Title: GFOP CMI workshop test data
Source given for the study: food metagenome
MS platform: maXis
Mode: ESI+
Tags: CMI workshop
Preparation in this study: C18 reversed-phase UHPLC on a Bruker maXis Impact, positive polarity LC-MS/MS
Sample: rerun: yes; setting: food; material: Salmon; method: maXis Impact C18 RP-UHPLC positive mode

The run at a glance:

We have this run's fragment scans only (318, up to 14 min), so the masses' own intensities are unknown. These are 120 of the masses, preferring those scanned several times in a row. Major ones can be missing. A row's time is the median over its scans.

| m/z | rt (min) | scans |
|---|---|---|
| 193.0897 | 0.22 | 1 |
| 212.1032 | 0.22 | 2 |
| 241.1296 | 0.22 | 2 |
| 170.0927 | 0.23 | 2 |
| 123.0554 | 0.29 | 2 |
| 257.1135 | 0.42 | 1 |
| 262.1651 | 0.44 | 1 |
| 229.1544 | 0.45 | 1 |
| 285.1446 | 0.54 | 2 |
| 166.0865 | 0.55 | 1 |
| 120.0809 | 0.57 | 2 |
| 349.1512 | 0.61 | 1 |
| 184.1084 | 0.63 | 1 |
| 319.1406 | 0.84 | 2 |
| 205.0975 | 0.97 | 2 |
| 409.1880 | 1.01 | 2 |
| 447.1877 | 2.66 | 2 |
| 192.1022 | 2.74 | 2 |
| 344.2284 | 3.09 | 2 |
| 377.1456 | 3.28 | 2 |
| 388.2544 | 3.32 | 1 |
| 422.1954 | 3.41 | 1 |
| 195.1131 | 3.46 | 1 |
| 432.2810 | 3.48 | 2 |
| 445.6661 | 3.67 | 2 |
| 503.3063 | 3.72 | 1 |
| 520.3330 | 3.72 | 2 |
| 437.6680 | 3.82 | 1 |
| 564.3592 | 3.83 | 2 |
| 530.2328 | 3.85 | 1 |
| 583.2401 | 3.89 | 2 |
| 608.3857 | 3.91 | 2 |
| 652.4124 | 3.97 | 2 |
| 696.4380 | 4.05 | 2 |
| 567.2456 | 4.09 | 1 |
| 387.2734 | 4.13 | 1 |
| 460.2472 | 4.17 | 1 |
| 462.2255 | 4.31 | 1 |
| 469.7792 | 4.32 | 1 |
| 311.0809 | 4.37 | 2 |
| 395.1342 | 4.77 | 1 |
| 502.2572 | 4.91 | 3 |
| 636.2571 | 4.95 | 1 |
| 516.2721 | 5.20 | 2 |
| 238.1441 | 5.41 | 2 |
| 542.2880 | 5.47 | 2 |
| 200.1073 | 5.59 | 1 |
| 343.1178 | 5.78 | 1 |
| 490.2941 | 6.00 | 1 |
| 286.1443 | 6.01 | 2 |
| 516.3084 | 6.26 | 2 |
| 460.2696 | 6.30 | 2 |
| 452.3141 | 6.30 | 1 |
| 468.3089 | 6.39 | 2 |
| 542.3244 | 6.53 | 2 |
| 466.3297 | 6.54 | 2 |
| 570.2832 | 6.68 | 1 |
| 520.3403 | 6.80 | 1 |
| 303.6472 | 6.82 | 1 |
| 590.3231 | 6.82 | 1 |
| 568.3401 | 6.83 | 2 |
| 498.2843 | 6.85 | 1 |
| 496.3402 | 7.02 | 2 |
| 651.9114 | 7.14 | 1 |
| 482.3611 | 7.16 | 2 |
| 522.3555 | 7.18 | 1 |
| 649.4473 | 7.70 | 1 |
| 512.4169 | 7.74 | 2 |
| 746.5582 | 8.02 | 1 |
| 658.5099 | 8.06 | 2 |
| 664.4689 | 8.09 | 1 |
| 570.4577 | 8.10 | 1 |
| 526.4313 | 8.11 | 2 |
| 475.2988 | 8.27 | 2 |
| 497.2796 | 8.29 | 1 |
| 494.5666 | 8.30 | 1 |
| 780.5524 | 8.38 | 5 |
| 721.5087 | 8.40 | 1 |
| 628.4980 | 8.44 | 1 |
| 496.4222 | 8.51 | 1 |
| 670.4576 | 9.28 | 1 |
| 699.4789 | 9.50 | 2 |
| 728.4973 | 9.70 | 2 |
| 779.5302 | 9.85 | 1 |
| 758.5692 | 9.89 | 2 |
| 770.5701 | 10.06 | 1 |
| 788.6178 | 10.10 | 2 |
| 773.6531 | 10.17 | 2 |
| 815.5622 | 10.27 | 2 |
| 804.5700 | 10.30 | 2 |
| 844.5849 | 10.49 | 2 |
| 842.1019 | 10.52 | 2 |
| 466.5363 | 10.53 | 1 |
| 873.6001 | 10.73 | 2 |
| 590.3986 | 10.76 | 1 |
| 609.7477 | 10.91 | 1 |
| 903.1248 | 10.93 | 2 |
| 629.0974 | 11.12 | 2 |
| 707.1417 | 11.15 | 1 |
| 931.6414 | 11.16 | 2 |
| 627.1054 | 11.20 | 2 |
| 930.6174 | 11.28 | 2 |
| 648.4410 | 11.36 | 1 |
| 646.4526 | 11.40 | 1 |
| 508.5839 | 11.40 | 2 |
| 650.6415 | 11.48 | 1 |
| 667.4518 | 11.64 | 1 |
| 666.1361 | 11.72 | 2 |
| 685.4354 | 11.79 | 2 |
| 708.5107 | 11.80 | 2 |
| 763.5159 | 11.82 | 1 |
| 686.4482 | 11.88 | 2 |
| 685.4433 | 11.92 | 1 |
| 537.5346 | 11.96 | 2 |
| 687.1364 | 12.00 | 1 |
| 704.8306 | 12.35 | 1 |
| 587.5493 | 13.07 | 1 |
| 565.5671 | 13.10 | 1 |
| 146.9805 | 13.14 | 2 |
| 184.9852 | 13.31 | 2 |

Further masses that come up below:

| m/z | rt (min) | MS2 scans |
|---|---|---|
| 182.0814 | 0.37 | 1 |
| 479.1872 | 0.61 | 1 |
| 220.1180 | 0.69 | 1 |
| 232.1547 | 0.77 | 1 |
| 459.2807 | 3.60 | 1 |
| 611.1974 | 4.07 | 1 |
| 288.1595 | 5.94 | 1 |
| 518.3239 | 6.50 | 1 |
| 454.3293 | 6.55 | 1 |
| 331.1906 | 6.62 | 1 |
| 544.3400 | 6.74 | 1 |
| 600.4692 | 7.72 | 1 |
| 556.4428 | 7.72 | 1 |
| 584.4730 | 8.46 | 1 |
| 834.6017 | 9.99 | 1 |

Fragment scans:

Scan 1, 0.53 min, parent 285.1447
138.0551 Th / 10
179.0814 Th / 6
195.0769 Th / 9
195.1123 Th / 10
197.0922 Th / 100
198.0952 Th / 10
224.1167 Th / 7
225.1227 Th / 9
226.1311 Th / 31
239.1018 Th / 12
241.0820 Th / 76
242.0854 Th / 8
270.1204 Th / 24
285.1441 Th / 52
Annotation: Level 3: C13H20N2O5 | [M+H]+ | Palythene or isomer | CC=CNC1=C(OC)C(=NCC(=O)O)CC(O)(CO)C1 The isomer CCC=NC1=C(OC)C(=NCC(=O)O)CC(O)(CO)C1 fits about as well.
Peaks: 138.0551 C7H8NO2+; 179.0814 C9H11N2O2+; 195.1123 C10H15N2O2+ loss of C3H6O3; 197.0922 C9H13N2O3+ loss of C4H8O2; 226.1311 C11H18N2O3+•; 241.0820 C10H13N2O5+ loss of C3H8; 270.1204 C12H18N2O5+•; 285.1441 C13H21N2O5+ (precursor)

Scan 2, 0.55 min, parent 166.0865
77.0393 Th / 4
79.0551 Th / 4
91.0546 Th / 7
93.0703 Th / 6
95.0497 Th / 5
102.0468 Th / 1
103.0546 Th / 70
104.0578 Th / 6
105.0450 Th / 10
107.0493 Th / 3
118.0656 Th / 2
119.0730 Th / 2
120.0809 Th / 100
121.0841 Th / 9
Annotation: [M+H]+, C9H11NO2, NC(Cc1ccccc1)C(=O)O, Phenylalanine [level 2].
Peaks: 79.0551 C6H7+ (piece *c1ccccc1); 91.0546 C7H7+ benzyl/tropylium; 93.0703 C7H9+ (piece *Cc1ccccc1); 95.0497 C6H7O+ loss of C3H5NO; 103.0546 C8H7+ loss of CH5NO2; 118.0656 C8H8N+ loss of CH4O2; 120.0809 C8H10N+ phenylalanine immonium

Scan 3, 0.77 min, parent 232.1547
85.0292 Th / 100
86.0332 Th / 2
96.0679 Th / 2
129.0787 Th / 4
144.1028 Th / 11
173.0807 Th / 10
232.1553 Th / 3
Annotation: CAR 4:0, C11H21NO4, [M+H]+; acylcarnitine by its class-specific fragments.
Peaks: 85.0292 C4H5O2+; 144.1028 C7H14NO2+ loss of C4H8O2; 173.0807 C8H13O4+ loss of C3H9N; 232.1553 C11H22NO4+ (precursor)

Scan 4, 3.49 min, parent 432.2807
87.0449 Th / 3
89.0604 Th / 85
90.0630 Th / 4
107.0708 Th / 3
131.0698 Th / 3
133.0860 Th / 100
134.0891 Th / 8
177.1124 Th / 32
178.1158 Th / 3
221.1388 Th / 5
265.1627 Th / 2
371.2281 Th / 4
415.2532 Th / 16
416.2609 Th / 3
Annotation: Likely Nonaethylene glycol, OCCOCCOCCOCCOCCOCCOCCOCCOCCO (C18H38O10, [M+NH4]+).
Peaks: 89.0604 C4H9O2+ (piece *CCOCCO); 133.0860 C6H13O3+ (piece *CCOCCOCCO); 177.1124 C8H17O4+ (piece *CCOCCOCCOCCO); 221.1388 C10H21O5+ (piece *CCOCCOCCOCCOCCO); 415.2532 C18H39O10+ loss of NH3
Possible structures for C18H38O10 [M+NH4]+ (probability): Nonaethylene glycol, OCCOCCOCCOCCOCCOCCOCCOCCOCCO, p=0.88; none of these, p=0.12

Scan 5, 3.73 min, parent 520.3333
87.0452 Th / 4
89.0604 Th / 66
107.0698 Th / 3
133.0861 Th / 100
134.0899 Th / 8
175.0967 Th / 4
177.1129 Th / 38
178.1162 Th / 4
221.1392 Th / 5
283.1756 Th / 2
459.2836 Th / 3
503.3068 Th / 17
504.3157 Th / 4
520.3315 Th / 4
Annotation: Level 2: undecaethylene glycol | C22H46O12 | [M+NH4]+ | OCCOCCOCCOCCOCCOCCOCCOCCOCCOCCOCCO.
Peaks: 89.0604 C4H9O2+ (piece *CCOCCO); 133.0861 C6H13O3+ (piece *CCOCCOCCO); 175.0967 C8H15O4+; 177.1129 C8H17O4+ (piece *CCOCCOCCOCCO); 221.1392 C10H21O5+ (piece *CCOCCOCCOCCOCCO); 503.3068 C22H47O12+ loss of NH3; 520.3315 C22H50NO12+ (precursor)

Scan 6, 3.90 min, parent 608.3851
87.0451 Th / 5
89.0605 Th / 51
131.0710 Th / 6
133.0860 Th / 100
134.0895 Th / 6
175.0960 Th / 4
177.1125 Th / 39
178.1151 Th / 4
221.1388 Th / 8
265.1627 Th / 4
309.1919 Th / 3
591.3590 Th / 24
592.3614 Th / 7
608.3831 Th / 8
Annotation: Likely HO-PEG13-OH, OCCOCCOCCOCCOCCOCCOCCOCCOCCOCCOCCOCCOCCO (C26H54O14, [M+NH4]+).
Peaks: 87.0451 C4H7O2+; 89.0605 C4H9O2+ (piece *CCOCCO); 131.0710 C6H11O3+; 133.0860 C6H13O3+ (piece *CCOCCOCCO); 177.1125 C8H17O4+ (piece *CCOCCOCCOCCO); 221.1388 C10H21O5+ (piece *CCOCCOCCOCCOCCO); 591.3590 C26H55O14+ loss of NH3; 608.3831 C26H58NO14+ (precursor)
Possible structures for C26H54O14 [M+NH4]+ (probability): HO-PEG13-OH, OCCOCCOCCOCCOCCOCCOCCOCCOCCOCCOCCOCCOCCO, p=0.86; none of these, p=0.14

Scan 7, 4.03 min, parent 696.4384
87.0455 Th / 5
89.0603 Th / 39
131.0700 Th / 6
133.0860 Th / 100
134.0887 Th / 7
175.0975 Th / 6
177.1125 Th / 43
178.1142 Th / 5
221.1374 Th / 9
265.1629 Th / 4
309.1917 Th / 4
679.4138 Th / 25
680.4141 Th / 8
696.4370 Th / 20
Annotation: Likely HO-PEG15-OH, OCCOCCOCCOCCOCCOCCOCCOCCOCCOCCOCCOCCOCCOCCOCCO (C30H62O16, [M+NH4]+).
Peaks: 89.0603 C4H9O2+ (piece *CCOCCO); 131.0700 C6H11O3+; 133.0860 C6H13O3+ (piece *CCOCCOCCO); 175.0975 C8H15O4+; 177.1125 C8H17O4+ (piece *CCOCCOCCOCCO); 679.4138 C30H63O16+ loss of NH3; 696.4370 C30H66NO16+ (precursor)
Possible structures for C30H62O16 [M+NH4]+ (probability): HO-PEG15-OH, OCCOCCOCCOCCOCCOCCOCCOCCOCCOCCOCCOCCOCCOCCOCCO, p=0.76; none of these, p=0.24

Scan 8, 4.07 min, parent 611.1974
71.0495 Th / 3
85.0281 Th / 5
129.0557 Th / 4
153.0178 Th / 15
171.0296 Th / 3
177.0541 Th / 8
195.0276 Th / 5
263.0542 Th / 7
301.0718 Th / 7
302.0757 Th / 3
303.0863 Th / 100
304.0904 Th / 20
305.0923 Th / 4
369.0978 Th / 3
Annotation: Tentatively Hesperidin, COc1ccc(C2CC(=O)c3c(O)cc(OC4OC(COC5OC(C)C(O)C(O)C5O)C(O)C(O)C4O)cc3O2)cc1O or a related isomer (C28H34O15, [M+H]+). Class: Flavonoids.
Peaks: 85.0281 C4H5O2+; 129.0557 C6H9O3+; 153.0178 C7H5O4+; 177.0541 C10H9O3+; 301.0718 C16H13O6+; 303.0863 C16H15O6+

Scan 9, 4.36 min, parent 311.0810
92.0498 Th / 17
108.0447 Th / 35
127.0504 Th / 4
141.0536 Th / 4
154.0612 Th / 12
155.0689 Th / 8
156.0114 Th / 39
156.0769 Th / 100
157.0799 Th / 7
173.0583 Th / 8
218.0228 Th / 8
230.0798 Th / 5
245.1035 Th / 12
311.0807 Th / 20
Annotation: Likely Sulfadimethoxine, COc1cc(NS(=O)(=O)c2ccc(N)cc2)nc(OC)n1 (C12H14N4O4S, [M+H]+).
Peaks: 92.0498 C6H6N+ (piece *c1ccc(N)cc1); 108.0447 C6H6NO+; 154.0612 C6H8N3O2+ (piece *Nc1cc(OC)nc(OC)n1); 156.0114 C6H6NO2S+ (piece *S(=O)(=O)c1ccc(N)cc1); 156.0769 C6H10N3O2+ (piece *Nc1cc(OC)nc(OC)n1); 218.0228 C6H8N3O4S+ (piece *S(=O)(=O)Nc1cc(OC)nc(OC)n1); 245.1035 C12H13N4O2+ loss of H2O2S; 311.0807 C12H15N4O4S+ (precursor)
Possible structures for C12H14N4O4S [M+H]+ (probability): Sulfadimethoxine, COc1cc(NS(=O)(=O)c2ccc(N)cc2)nc(OC)n1, p=0.79; sulphamoprine, COc1cc(OC)nc(NS(=O)(=O)c2ccc(N)cc2)n1, p=0.09; Sulfadoxine, COc1ncnc(NS(=O)(=O)c2ccc(N)cc2)c1OC, p=0.05; none of these, p=0.07

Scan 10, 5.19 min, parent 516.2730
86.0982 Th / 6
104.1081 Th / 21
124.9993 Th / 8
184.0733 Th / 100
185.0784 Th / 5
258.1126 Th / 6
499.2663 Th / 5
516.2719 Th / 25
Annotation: Tentatively the lipid LPC 17:5;O (C25H42NO8P, [M+H]+).
Peaks: 104.1081 C5H14NO+; 124.9993 C2H6O4P+; 184.0733 C5H15NO4P+; 258.1126 C15H16NO3+; 516.2719 C25H43NO8P+ (precursor)

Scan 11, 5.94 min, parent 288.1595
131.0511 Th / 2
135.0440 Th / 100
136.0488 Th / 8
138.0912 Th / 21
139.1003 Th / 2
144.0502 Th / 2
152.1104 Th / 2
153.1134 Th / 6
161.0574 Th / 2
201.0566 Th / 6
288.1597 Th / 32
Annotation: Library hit: Piperanine; C17H21NO3; [M+H]+; O=C(C=CCCc1ccc2c(c1)OCO2)N1CCCCC1.
Peaks: 135.0440 C8H7O2+ methylenedioxybenzyl or methoxybenzoyl; 138.0912 C8H12NO+ (piece *C=CC(=O)N1CCCCC1); 288.1597 C17H22NO3+ (precursor)

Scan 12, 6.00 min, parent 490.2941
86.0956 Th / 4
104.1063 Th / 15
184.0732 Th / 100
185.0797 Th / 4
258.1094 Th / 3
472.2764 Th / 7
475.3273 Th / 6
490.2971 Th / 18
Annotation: [M+H]+ of LPC 16:3, C24H44NO7P (rule-based lipid annotation).
Peaks: 86.0956 C5H12N+; 104.1063 C5H14NO+; 184.0732 C5H15NO4P+; 490.2971 C24H45NO7P+ (precursor)

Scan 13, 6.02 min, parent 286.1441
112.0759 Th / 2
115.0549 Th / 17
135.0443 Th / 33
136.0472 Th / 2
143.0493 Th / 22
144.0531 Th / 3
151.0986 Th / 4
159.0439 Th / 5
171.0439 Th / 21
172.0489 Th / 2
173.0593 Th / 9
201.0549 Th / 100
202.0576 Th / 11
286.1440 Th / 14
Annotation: Level 2: Piperine | C17H19NO3 | [M+H]+ | O=C(C=CC=Cc1ccc2c(c1)OCO2)N1CCCCC1.
Peaks: 112.0759 C6H10NO+ (piece *C(=O)N1CCCCC1); 115.0549 C9H7+; 135.0443 C8H7O2+; 143.0493 C10H7O+; 159.0439 C10H7O2+; 171.0439 C11H7O2+; 173.0593 C11H9O2+ (piece *C=CC=Cc1ccc2c(c1)OCO2); 201.0549 C12H9O3+ (piece *C(=O)C=CC=Cc1ccc2c(c1)OCO2); 286.1440 C17H20NO3+ (precursor)

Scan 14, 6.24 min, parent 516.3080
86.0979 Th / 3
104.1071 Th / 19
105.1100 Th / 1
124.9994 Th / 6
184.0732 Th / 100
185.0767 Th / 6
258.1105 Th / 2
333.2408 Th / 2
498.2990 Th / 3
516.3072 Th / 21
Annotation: Fragments are those of a lysophosphatidylcholine. Mass fits LPC 18:4, C26H46NO7P, as [M+H]+.
Peaks: 104.1071 C5H14NO+; 124.9994 C2H6O4P+; 184.0732 C5H15NO4P+; 516.3072 C26H47NO7P+ (precursor)

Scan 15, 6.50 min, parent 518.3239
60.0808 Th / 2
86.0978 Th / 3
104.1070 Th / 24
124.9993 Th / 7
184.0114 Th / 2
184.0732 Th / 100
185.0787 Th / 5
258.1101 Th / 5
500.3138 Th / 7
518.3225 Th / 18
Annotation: LPC 18:3, C26H48NO7P, [M+H]+; lysophosphatidylcholine by its class-specific fragments.
Peaks: 104.1070 C5H14NO+; 124.9993 C2H6O4P+; 184.0732 C5H15NO4P+; 258.1101 C8H21NO6P+; 500.3138 C26H47NO6P+ loss of H2O; 518.3225 C26H49NO7P+ (precursor)

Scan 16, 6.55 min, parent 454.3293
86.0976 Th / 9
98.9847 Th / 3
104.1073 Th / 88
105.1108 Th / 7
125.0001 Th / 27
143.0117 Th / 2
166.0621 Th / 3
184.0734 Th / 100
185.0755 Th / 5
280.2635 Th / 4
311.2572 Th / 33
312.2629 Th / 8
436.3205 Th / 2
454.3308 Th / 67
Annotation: Likely the lipid LPC O-14:0 (C22H48NO6P, [M+H]+).
Peaks: 104.1073 C5H14NO+; 125.0001 C2H6O4P+; 184.0734 C5H15NO4P+; 454.3308 C22H49NO6P+ (precursor)

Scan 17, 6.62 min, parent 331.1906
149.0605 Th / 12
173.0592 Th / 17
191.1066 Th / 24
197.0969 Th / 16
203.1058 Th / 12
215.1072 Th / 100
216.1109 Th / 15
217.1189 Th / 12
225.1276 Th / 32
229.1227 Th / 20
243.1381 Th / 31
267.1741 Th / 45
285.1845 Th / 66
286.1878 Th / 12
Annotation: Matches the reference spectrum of carnosol. Formula C20H26O4, ion [M+H]+, structure C(C)(C)c1cc2c(c(O)c1O)C13CCCC(C)(C)C1CC2OC3=O. Regioisomers cannot be ruled out by MS2.
Peaks: 149.0605 C9H9O2+; 173.0592 C11H9O2+; 191.1066 C12H15O2+; 197.0969 C14H13O+; 215.1072 C14H15O2+; 225.1276 C16H17O+; 229.1227 C15H17O2+; 243.1381 C16H19O2+ loss of C4H8O2; 267.1741 C19H23O+ loss of CH2O2 + H2O; 285.1845 C19H25O2+ loss of CH2O2

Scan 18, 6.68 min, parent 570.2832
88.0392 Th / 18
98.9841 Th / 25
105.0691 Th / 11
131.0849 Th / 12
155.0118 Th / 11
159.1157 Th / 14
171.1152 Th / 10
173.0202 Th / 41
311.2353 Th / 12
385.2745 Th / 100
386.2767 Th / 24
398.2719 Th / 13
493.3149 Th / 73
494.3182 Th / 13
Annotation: Likely the lipid LPS 22:6 (C28H44NO9P, [M+H]+).

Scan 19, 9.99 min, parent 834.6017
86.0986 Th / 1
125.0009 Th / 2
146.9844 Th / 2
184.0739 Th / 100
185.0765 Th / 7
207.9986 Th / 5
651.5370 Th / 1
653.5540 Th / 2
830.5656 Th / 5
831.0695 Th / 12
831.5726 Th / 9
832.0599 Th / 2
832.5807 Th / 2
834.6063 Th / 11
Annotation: phosphatidylcholine; PC 40:6; C48H84NO8P; [M+H]+.
Peaks: 184.0739 C5H15NO4P+; 834.6063 C48H85NO8P+ (precursor)

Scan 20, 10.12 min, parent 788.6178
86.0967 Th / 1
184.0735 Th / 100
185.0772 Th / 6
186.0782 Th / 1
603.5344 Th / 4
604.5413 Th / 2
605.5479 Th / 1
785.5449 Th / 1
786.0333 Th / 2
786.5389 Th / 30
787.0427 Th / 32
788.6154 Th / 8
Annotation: Lipid: PC 36:1 (C44H86NO8P, [M+H]+). Sum composition; the individual chains are not resolved.
Peaks: 184.0735 C5H15NO4P+; 788.6154 C44H87NO8P+ (precursor)

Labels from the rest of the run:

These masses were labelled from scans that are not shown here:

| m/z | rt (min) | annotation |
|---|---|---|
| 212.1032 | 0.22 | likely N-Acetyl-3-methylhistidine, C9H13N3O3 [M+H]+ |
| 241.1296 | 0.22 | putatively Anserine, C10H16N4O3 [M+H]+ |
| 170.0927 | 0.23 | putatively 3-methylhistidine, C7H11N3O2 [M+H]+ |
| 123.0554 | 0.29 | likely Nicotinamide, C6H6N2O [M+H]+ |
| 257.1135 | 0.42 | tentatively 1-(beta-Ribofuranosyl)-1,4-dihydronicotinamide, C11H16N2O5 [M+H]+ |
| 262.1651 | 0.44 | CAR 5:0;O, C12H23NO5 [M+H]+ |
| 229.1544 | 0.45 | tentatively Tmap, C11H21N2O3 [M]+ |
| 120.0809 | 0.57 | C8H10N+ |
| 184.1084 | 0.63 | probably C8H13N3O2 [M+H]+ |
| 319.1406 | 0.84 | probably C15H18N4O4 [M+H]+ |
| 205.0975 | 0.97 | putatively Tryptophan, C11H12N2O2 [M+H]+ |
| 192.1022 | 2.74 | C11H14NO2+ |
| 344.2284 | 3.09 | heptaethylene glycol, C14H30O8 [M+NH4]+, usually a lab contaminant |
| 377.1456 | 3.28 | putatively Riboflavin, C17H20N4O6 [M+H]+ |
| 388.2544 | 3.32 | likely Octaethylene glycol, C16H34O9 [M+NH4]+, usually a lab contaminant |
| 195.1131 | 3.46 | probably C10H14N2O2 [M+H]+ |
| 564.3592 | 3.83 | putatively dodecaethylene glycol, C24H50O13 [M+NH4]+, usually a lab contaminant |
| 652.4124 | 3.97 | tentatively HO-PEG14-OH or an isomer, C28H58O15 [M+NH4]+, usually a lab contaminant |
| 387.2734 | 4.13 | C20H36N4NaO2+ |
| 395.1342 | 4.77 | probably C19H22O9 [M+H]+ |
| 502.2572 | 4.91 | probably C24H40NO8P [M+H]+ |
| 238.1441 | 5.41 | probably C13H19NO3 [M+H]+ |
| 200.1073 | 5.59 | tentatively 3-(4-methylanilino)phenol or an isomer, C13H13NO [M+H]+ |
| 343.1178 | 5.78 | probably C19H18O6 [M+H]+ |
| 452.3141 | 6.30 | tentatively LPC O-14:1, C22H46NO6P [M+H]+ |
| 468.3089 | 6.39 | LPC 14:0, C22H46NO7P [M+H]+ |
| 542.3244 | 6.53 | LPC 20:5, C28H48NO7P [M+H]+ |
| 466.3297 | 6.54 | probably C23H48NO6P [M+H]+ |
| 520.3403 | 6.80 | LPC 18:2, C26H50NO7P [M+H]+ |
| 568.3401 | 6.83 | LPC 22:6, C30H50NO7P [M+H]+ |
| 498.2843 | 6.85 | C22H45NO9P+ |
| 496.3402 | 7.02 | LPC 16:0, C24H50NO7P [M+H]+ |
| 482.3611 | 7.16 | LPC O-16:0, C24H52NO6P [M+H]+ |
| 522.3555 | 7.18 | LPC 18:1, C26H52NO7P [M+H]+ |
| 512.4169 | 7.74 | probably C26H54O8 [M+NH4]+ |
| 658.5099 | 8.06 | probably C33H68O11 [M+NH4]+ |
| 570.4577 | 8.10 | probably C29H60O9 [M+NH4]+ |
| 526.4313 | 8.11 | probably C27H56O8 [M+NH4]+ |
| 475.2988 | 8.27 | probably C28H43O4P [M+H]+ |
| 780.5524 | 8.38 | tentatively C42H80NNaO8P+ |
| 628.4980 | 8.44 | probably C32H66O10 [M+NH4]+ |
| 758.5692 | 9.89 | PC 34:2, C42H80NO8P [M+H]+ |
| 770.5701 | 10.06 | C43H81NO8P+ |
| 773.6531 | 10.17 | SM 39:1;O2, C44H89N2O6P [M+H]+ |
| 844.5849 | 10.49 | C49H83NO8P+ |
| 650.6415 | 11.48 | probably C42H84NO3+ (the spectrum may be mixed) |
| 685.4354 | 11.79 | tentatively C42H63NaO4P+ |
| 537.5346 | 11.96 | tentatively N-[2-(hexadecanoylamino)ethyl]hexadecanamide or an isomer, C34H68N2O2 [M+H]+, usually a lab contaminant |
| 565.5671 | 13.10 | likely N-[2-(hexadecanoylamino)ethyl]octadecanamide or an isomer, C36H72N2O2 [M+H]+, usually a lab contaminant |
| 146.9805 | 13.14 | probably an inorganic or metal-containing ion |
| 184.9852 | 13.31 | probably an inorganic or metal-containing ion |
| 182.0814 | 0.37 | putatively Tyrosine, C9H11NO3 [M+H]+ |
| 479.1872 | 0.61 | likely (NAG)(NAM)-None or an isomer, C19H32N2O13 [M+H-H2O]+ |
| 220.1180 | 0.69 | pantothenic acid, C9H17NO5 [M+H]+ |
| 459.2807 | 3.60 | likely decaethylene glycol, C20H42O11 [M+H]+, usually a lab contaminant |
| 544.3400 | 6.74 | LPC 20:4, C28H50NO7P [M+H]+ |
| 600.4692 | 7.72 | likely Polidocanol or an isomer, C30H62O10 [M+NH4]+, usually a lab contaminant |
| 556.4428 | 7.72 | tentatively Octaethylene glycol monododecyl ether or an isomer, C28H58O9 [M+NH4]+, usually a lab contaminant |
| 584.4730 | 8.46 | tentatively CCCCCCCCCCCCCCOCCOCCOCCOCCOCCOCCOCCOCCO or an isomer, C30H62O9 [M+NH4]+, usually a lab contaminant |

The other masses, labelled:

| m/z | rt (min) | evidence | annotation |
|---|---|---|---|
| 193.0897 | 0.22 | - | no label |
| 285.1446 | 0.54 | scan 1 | tentatively Palythene or an isomer, C13H20N2O5 [M+H]+ |
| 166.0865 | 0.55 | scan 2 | putatively Phenylalanine, C9H11NO2 [M+H]+ |
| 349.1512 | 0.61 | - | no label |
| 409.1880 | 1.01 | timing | probably [2M+H]+ of the molecule that gives 205.0975 (putatively Tryptophan) |
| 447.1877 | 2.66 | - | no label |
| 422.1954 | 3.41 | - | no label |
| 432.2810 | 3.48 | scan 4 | likely Nonaethylene glycol, C18H38O10 [M+NH4]+, usually a lab contaminant |
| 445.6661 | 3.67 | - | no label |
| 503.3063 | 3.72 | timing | probably [M+H]+ of the molecule that gives 520.3330 (putatively undecaethylene glycol), usually a lab contaminant |
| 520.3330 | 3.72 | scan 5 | putatively undecaethylene glycol, C22H46O12 [M+NH4]+, usually a lab contaminant |
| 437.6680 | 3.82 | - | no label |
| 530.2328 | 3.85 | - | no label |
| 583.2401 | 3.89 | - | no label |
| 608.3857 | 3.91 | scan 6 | likely HO-PEG13-OH, C26H54O14 [M+NH4]+, usually a lab contaminant |
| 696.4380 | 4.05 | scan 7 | likely HO-PEG15-OH, C30H62O16 [M+NH4]+, usually a lab contaminant |
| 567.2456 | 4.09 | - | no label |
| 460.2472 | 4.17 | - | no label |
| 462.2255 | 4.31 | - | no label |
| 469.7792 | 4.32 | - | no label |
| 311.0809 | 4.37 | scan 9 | likely Sulfadimethoxine, C12H14N4O4S [M+H]+, often an added standard |
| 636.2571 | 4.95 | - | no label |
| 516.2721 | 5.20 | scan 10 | tentatively LPC 17:5;O, C25H42NO8P [M+H]+ |
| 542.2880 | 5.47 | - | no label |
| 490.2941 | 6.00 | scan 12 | LPC 16:3, C24H44NO7P [M+H]+ |
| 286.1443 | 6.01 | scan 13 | putatively Piperine, C17H19NO3 [M+H]+ |
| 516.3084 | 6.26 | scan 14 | LPC 18:4, C26H46NO7P [M+H]+ |
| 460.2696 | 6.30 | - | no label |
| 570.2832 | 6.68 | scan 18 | likely LPS 22:6, C28H44NO9P [M+H]+ |
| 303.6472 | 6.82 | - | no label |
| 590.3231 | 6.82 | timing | probably [M+Na]+ of the molecule that gives 568.3401 (LPC 22:6) |
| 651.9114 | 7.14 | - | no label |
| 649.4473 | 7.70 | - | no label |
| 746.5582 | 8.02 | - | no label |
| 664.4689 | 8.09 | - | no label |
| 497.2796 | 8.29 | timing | probably [M+Na]+ of the molecule that gives 475.2988 (C28H43O4P) |
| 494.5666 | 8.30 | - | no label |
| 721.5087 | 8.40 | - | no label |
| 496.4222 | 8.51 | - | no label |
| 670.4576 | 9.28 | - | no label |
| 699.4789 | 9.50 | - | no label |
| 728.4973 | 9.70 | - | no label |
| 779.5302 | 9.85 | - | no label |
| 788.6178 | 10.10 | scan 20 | PC 36:1, C44H86NO8P [M+H]+ |
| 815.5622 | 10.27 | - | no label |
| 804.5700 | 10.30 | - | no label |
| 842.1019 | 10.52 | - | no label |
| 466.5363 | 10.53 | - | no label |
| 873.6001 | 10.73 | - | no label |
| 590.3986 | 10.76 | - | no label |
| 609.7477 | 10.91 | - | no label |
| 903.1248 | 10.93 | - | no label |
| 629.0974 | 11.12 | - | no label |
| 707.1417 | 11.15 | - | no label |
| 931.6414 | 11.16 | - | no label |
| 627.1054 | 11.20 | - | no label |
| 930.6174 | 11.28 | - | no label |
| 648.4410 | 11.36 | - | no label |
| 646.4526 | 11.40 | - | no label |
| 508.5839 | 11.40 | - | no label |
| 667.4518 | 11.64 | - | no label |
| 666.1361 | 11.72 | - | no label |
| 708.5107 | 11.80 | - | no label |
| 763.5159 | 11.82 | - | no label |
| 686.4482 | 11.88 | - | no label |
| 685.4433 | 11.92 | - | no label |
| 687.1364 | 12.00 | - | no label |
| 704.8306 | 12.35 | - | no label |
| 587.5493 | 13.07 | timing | probably [M+Na]+ of the molecule that gives 565.5671 (likely N-[2-(hexadecanoylamino)ethyl]octadecanamide or an isomer), usually a lab contaminant |
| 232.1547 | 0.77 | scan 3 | CAR 4:0, C11H21NO4 [M+H]+ |
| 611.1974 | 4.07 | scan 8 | tentatively Hesperidin or an isomer, C28H34O15 [M+H]+ |
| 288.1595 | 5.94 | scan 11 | putatively Piperanine, C17H21NO3 [M+H]+ |
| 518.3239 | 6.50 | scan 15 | LPC 18:3, C26H48NO7P [M+H]+ |
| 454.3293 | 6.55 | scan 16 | likely LPC O-14:0, C22H48NO6P [M+H]+ |
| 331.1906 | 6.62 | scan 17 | putatively carnosol, C20H26O4 [M+H]+ |
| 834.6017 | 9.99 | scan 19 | PC 40:6, C48H84NO8P [M+H]+ |

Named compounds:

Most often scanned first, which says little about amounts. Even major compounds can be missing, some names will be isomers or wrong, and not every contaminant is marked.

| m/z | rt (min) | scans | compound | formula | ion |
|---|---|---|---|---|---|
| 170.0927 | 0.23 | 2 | putatively 3-methylhistidine | C7H11N3O2 | [M+H]+ |
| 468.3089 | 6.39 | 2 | LPC 14:0 | C22H46NO7P | [M+H]+ |
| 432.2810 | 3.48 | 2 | likely Nonaethylene glycol, usually a lab contaminant | C18H38O10 | [M+NH4]+ |
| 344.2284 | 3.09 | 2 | heptaethylene glycol, usually a lab contaminant | C14H30O8 | [M+NH4]+ |
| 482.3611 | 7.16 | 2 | LPC O-16:0 | C24H52NO6P | [M+H]+ |
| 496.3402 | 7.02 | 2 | LPC 16:0 | C24H50NO7P | [M+H]+ |
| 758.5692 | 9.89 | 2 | PC 34:2 | C42H80NO8P | [M+H]+ |
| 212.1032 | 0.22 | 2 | likely N-Acetyl-3-methylhistidine | C9H13N3O3 | [M+H]+ |
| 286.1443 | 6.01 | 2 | putatively Piperine | C17H19NO3 | [M+H]+ |
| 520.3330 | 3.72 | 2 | putatively undecaethylene glycol, usually a lab contaminant | C22H46O12 | [M+NH4]+ |
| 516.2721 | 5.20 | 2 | tentatively LPC 17:5;O | C25H42NO8P | [M+H]+ |
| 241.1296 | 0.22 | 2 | putatively Anserine | C10H16N4O3 | [M+H]+ |
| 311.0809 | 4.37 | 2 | likely Sulfadimethoxine, often an added standard | C12H14N4O4S | [M+H]+ |
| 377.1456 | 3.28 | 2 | putatively Riboflavin | C17H20N4O6 | [M+H]+ |
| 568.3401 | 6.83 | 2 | LPC 22:6 | C30H50NO7P | [M+H]+ |
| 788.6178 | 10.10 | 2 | PC 36:1 | C44H86NO8P | [M+H]+ |
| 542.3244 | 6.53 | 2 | LPC 20:5 | C28H48NO7P | [M+H]+ |
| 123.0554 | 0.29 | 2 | likely Nicotinamide | C6H6N2O | [M+H]+ |
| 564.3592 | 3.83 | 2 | putatively dodecaethylene glycol, usually a lab contaminant | C24H50O13 | [M+NH4]+ |
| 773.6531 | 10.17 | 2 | SM 39:1;O2 | C44H89N2O6P | [M+H]+ |
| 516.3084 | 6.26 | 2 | LPC 18:4 | C26H46NO7P | [M+H]+ |
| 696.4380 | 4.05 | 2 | likely HO-PEG15-OH, usually a lab contaminant | C30H62O16 | [M+NH4]+ |
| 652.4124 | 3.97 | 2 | tentatively HO-PEG14-OH or an isomer, usually a lab contaminant | C28H58O15 | [M+NH4]+ |
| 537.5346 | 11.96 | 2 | tentatively N-[2-(hexadecanoylamino)ethyl]hexadecanamide or an isomer, usually a lab contaminant | C34H68N2O2 | [M+H]+ |
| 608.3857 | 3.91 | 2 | likely HO-PEG13-OH, usually a lab contaminant | C26H54O14 | [M+NH4]+ |
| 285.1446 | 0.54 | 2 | tentatively Palythene or an isomer | C13H20N2O5 | [M+H]+ |
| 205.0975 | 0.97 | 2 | putatively Tryptophan | C11H12N2O2 | [M+H]+ |
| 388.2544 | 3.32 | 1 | likely Octaethylene glycol, usually a lab contaminant | C16H34O9 | [M+NH4]+ |
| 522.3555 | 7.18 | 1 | LPC 18:1 | C26H52NO7P | [M+H]+ |
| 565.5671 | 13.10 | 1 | likely N-[2-(hexadecanoylamino)ethyl]octadecanamide or an isomer, usually a lab contaminant | C36H72N2O2 | [M+H]+ |
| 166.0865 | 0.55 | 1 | putatively Phenylalanine | C9H11NO2 | [M+H]+ |
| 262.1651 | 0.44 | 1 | CAR 5:0;O | C12H23NO5 | [M+H]+ |
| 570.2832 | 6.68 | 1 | likely LPS 22:6 | C28H44NO9P | [M+H]+ |
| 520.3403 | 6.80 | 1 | LPC 18:2 | C26H50NO7P | [M+H]+ |
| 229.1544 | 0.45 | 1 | tentatively Tmap | C11H21N2O3 | [M]+ |
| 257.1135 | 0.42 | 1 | tentatively 1-(beta-Ribofuranosyl)-1,4-dihydronicotinamide | C11H16N2O5 | [M+H]+ |
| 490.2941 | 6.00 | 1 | LPC 16:3 | C24H44NO7P | [M+H]+ |
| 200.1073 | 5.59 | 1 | tentatively 3-(4-methylanilino)phenol or an isomer | C13H13NO | [M+H]+ |
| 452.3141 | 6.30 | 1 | tentatively LPC O-14:1 | C22H46NO6P | [M+H]+ |
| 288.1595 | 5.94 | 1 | putatively Piperanine | C17H21NO3 | [M+H]+ |
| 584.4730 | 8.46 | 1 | tentatively CCCCCCCCCCCCCCOCCOCCOCCOCCOCCOCCOCCOCCO or an isomer, usually a lab contaminant | C30H62O9 | [M+NH4]+ |
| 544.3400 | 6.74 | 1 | LPC 20:4 | C28H50NO7P | [M+H]+ |
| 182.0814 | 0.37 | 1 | putatively Tyrosine | C9H11NO3 | [M+H]+ |
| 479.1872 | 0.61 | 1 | likely (NAG)(NAM)-None or an isomer | C19H32N2O13 | [M+H-H2O]+ |
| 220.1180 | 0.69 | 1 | pantothenic acid | C9H17NO5 | [M+H]+ |
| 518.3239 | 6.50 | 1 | LPC 18:3 | C26H48NO7P | [M+H]+ |
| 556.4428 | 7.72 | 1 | tentatively Octaethylene glycol monododecyl ether or an isomer, usually a lab contaminant | C28H58O9 | [M+NH4]+ |
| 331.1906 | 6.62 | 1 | putatively carnosol | C20H26O4 | [M+H]+ |
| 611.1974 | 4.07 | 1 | tentatively Hesperidin or an isomer | C28H34O15 | [M+H]+ |
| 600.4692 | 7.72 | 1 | likely Polidocanol or an isomer, usually a lab contaminant | C30H62O10 | [M+NH4]+ |
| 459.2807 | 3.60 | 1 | likely decaethylene glycol, usually a lab contaminant | C20H42O11 | [M+H]+ |
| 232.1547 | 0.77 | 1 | CAR 4:0 | C11H21NO4 | [M+H]+ |
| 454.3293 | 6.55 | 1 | likely LPC O-14:0 | C22H48NO6P | [M+H]+ |
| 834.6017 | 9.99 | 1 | PC 40:6 | C48H84NO8P | [M+H]+ |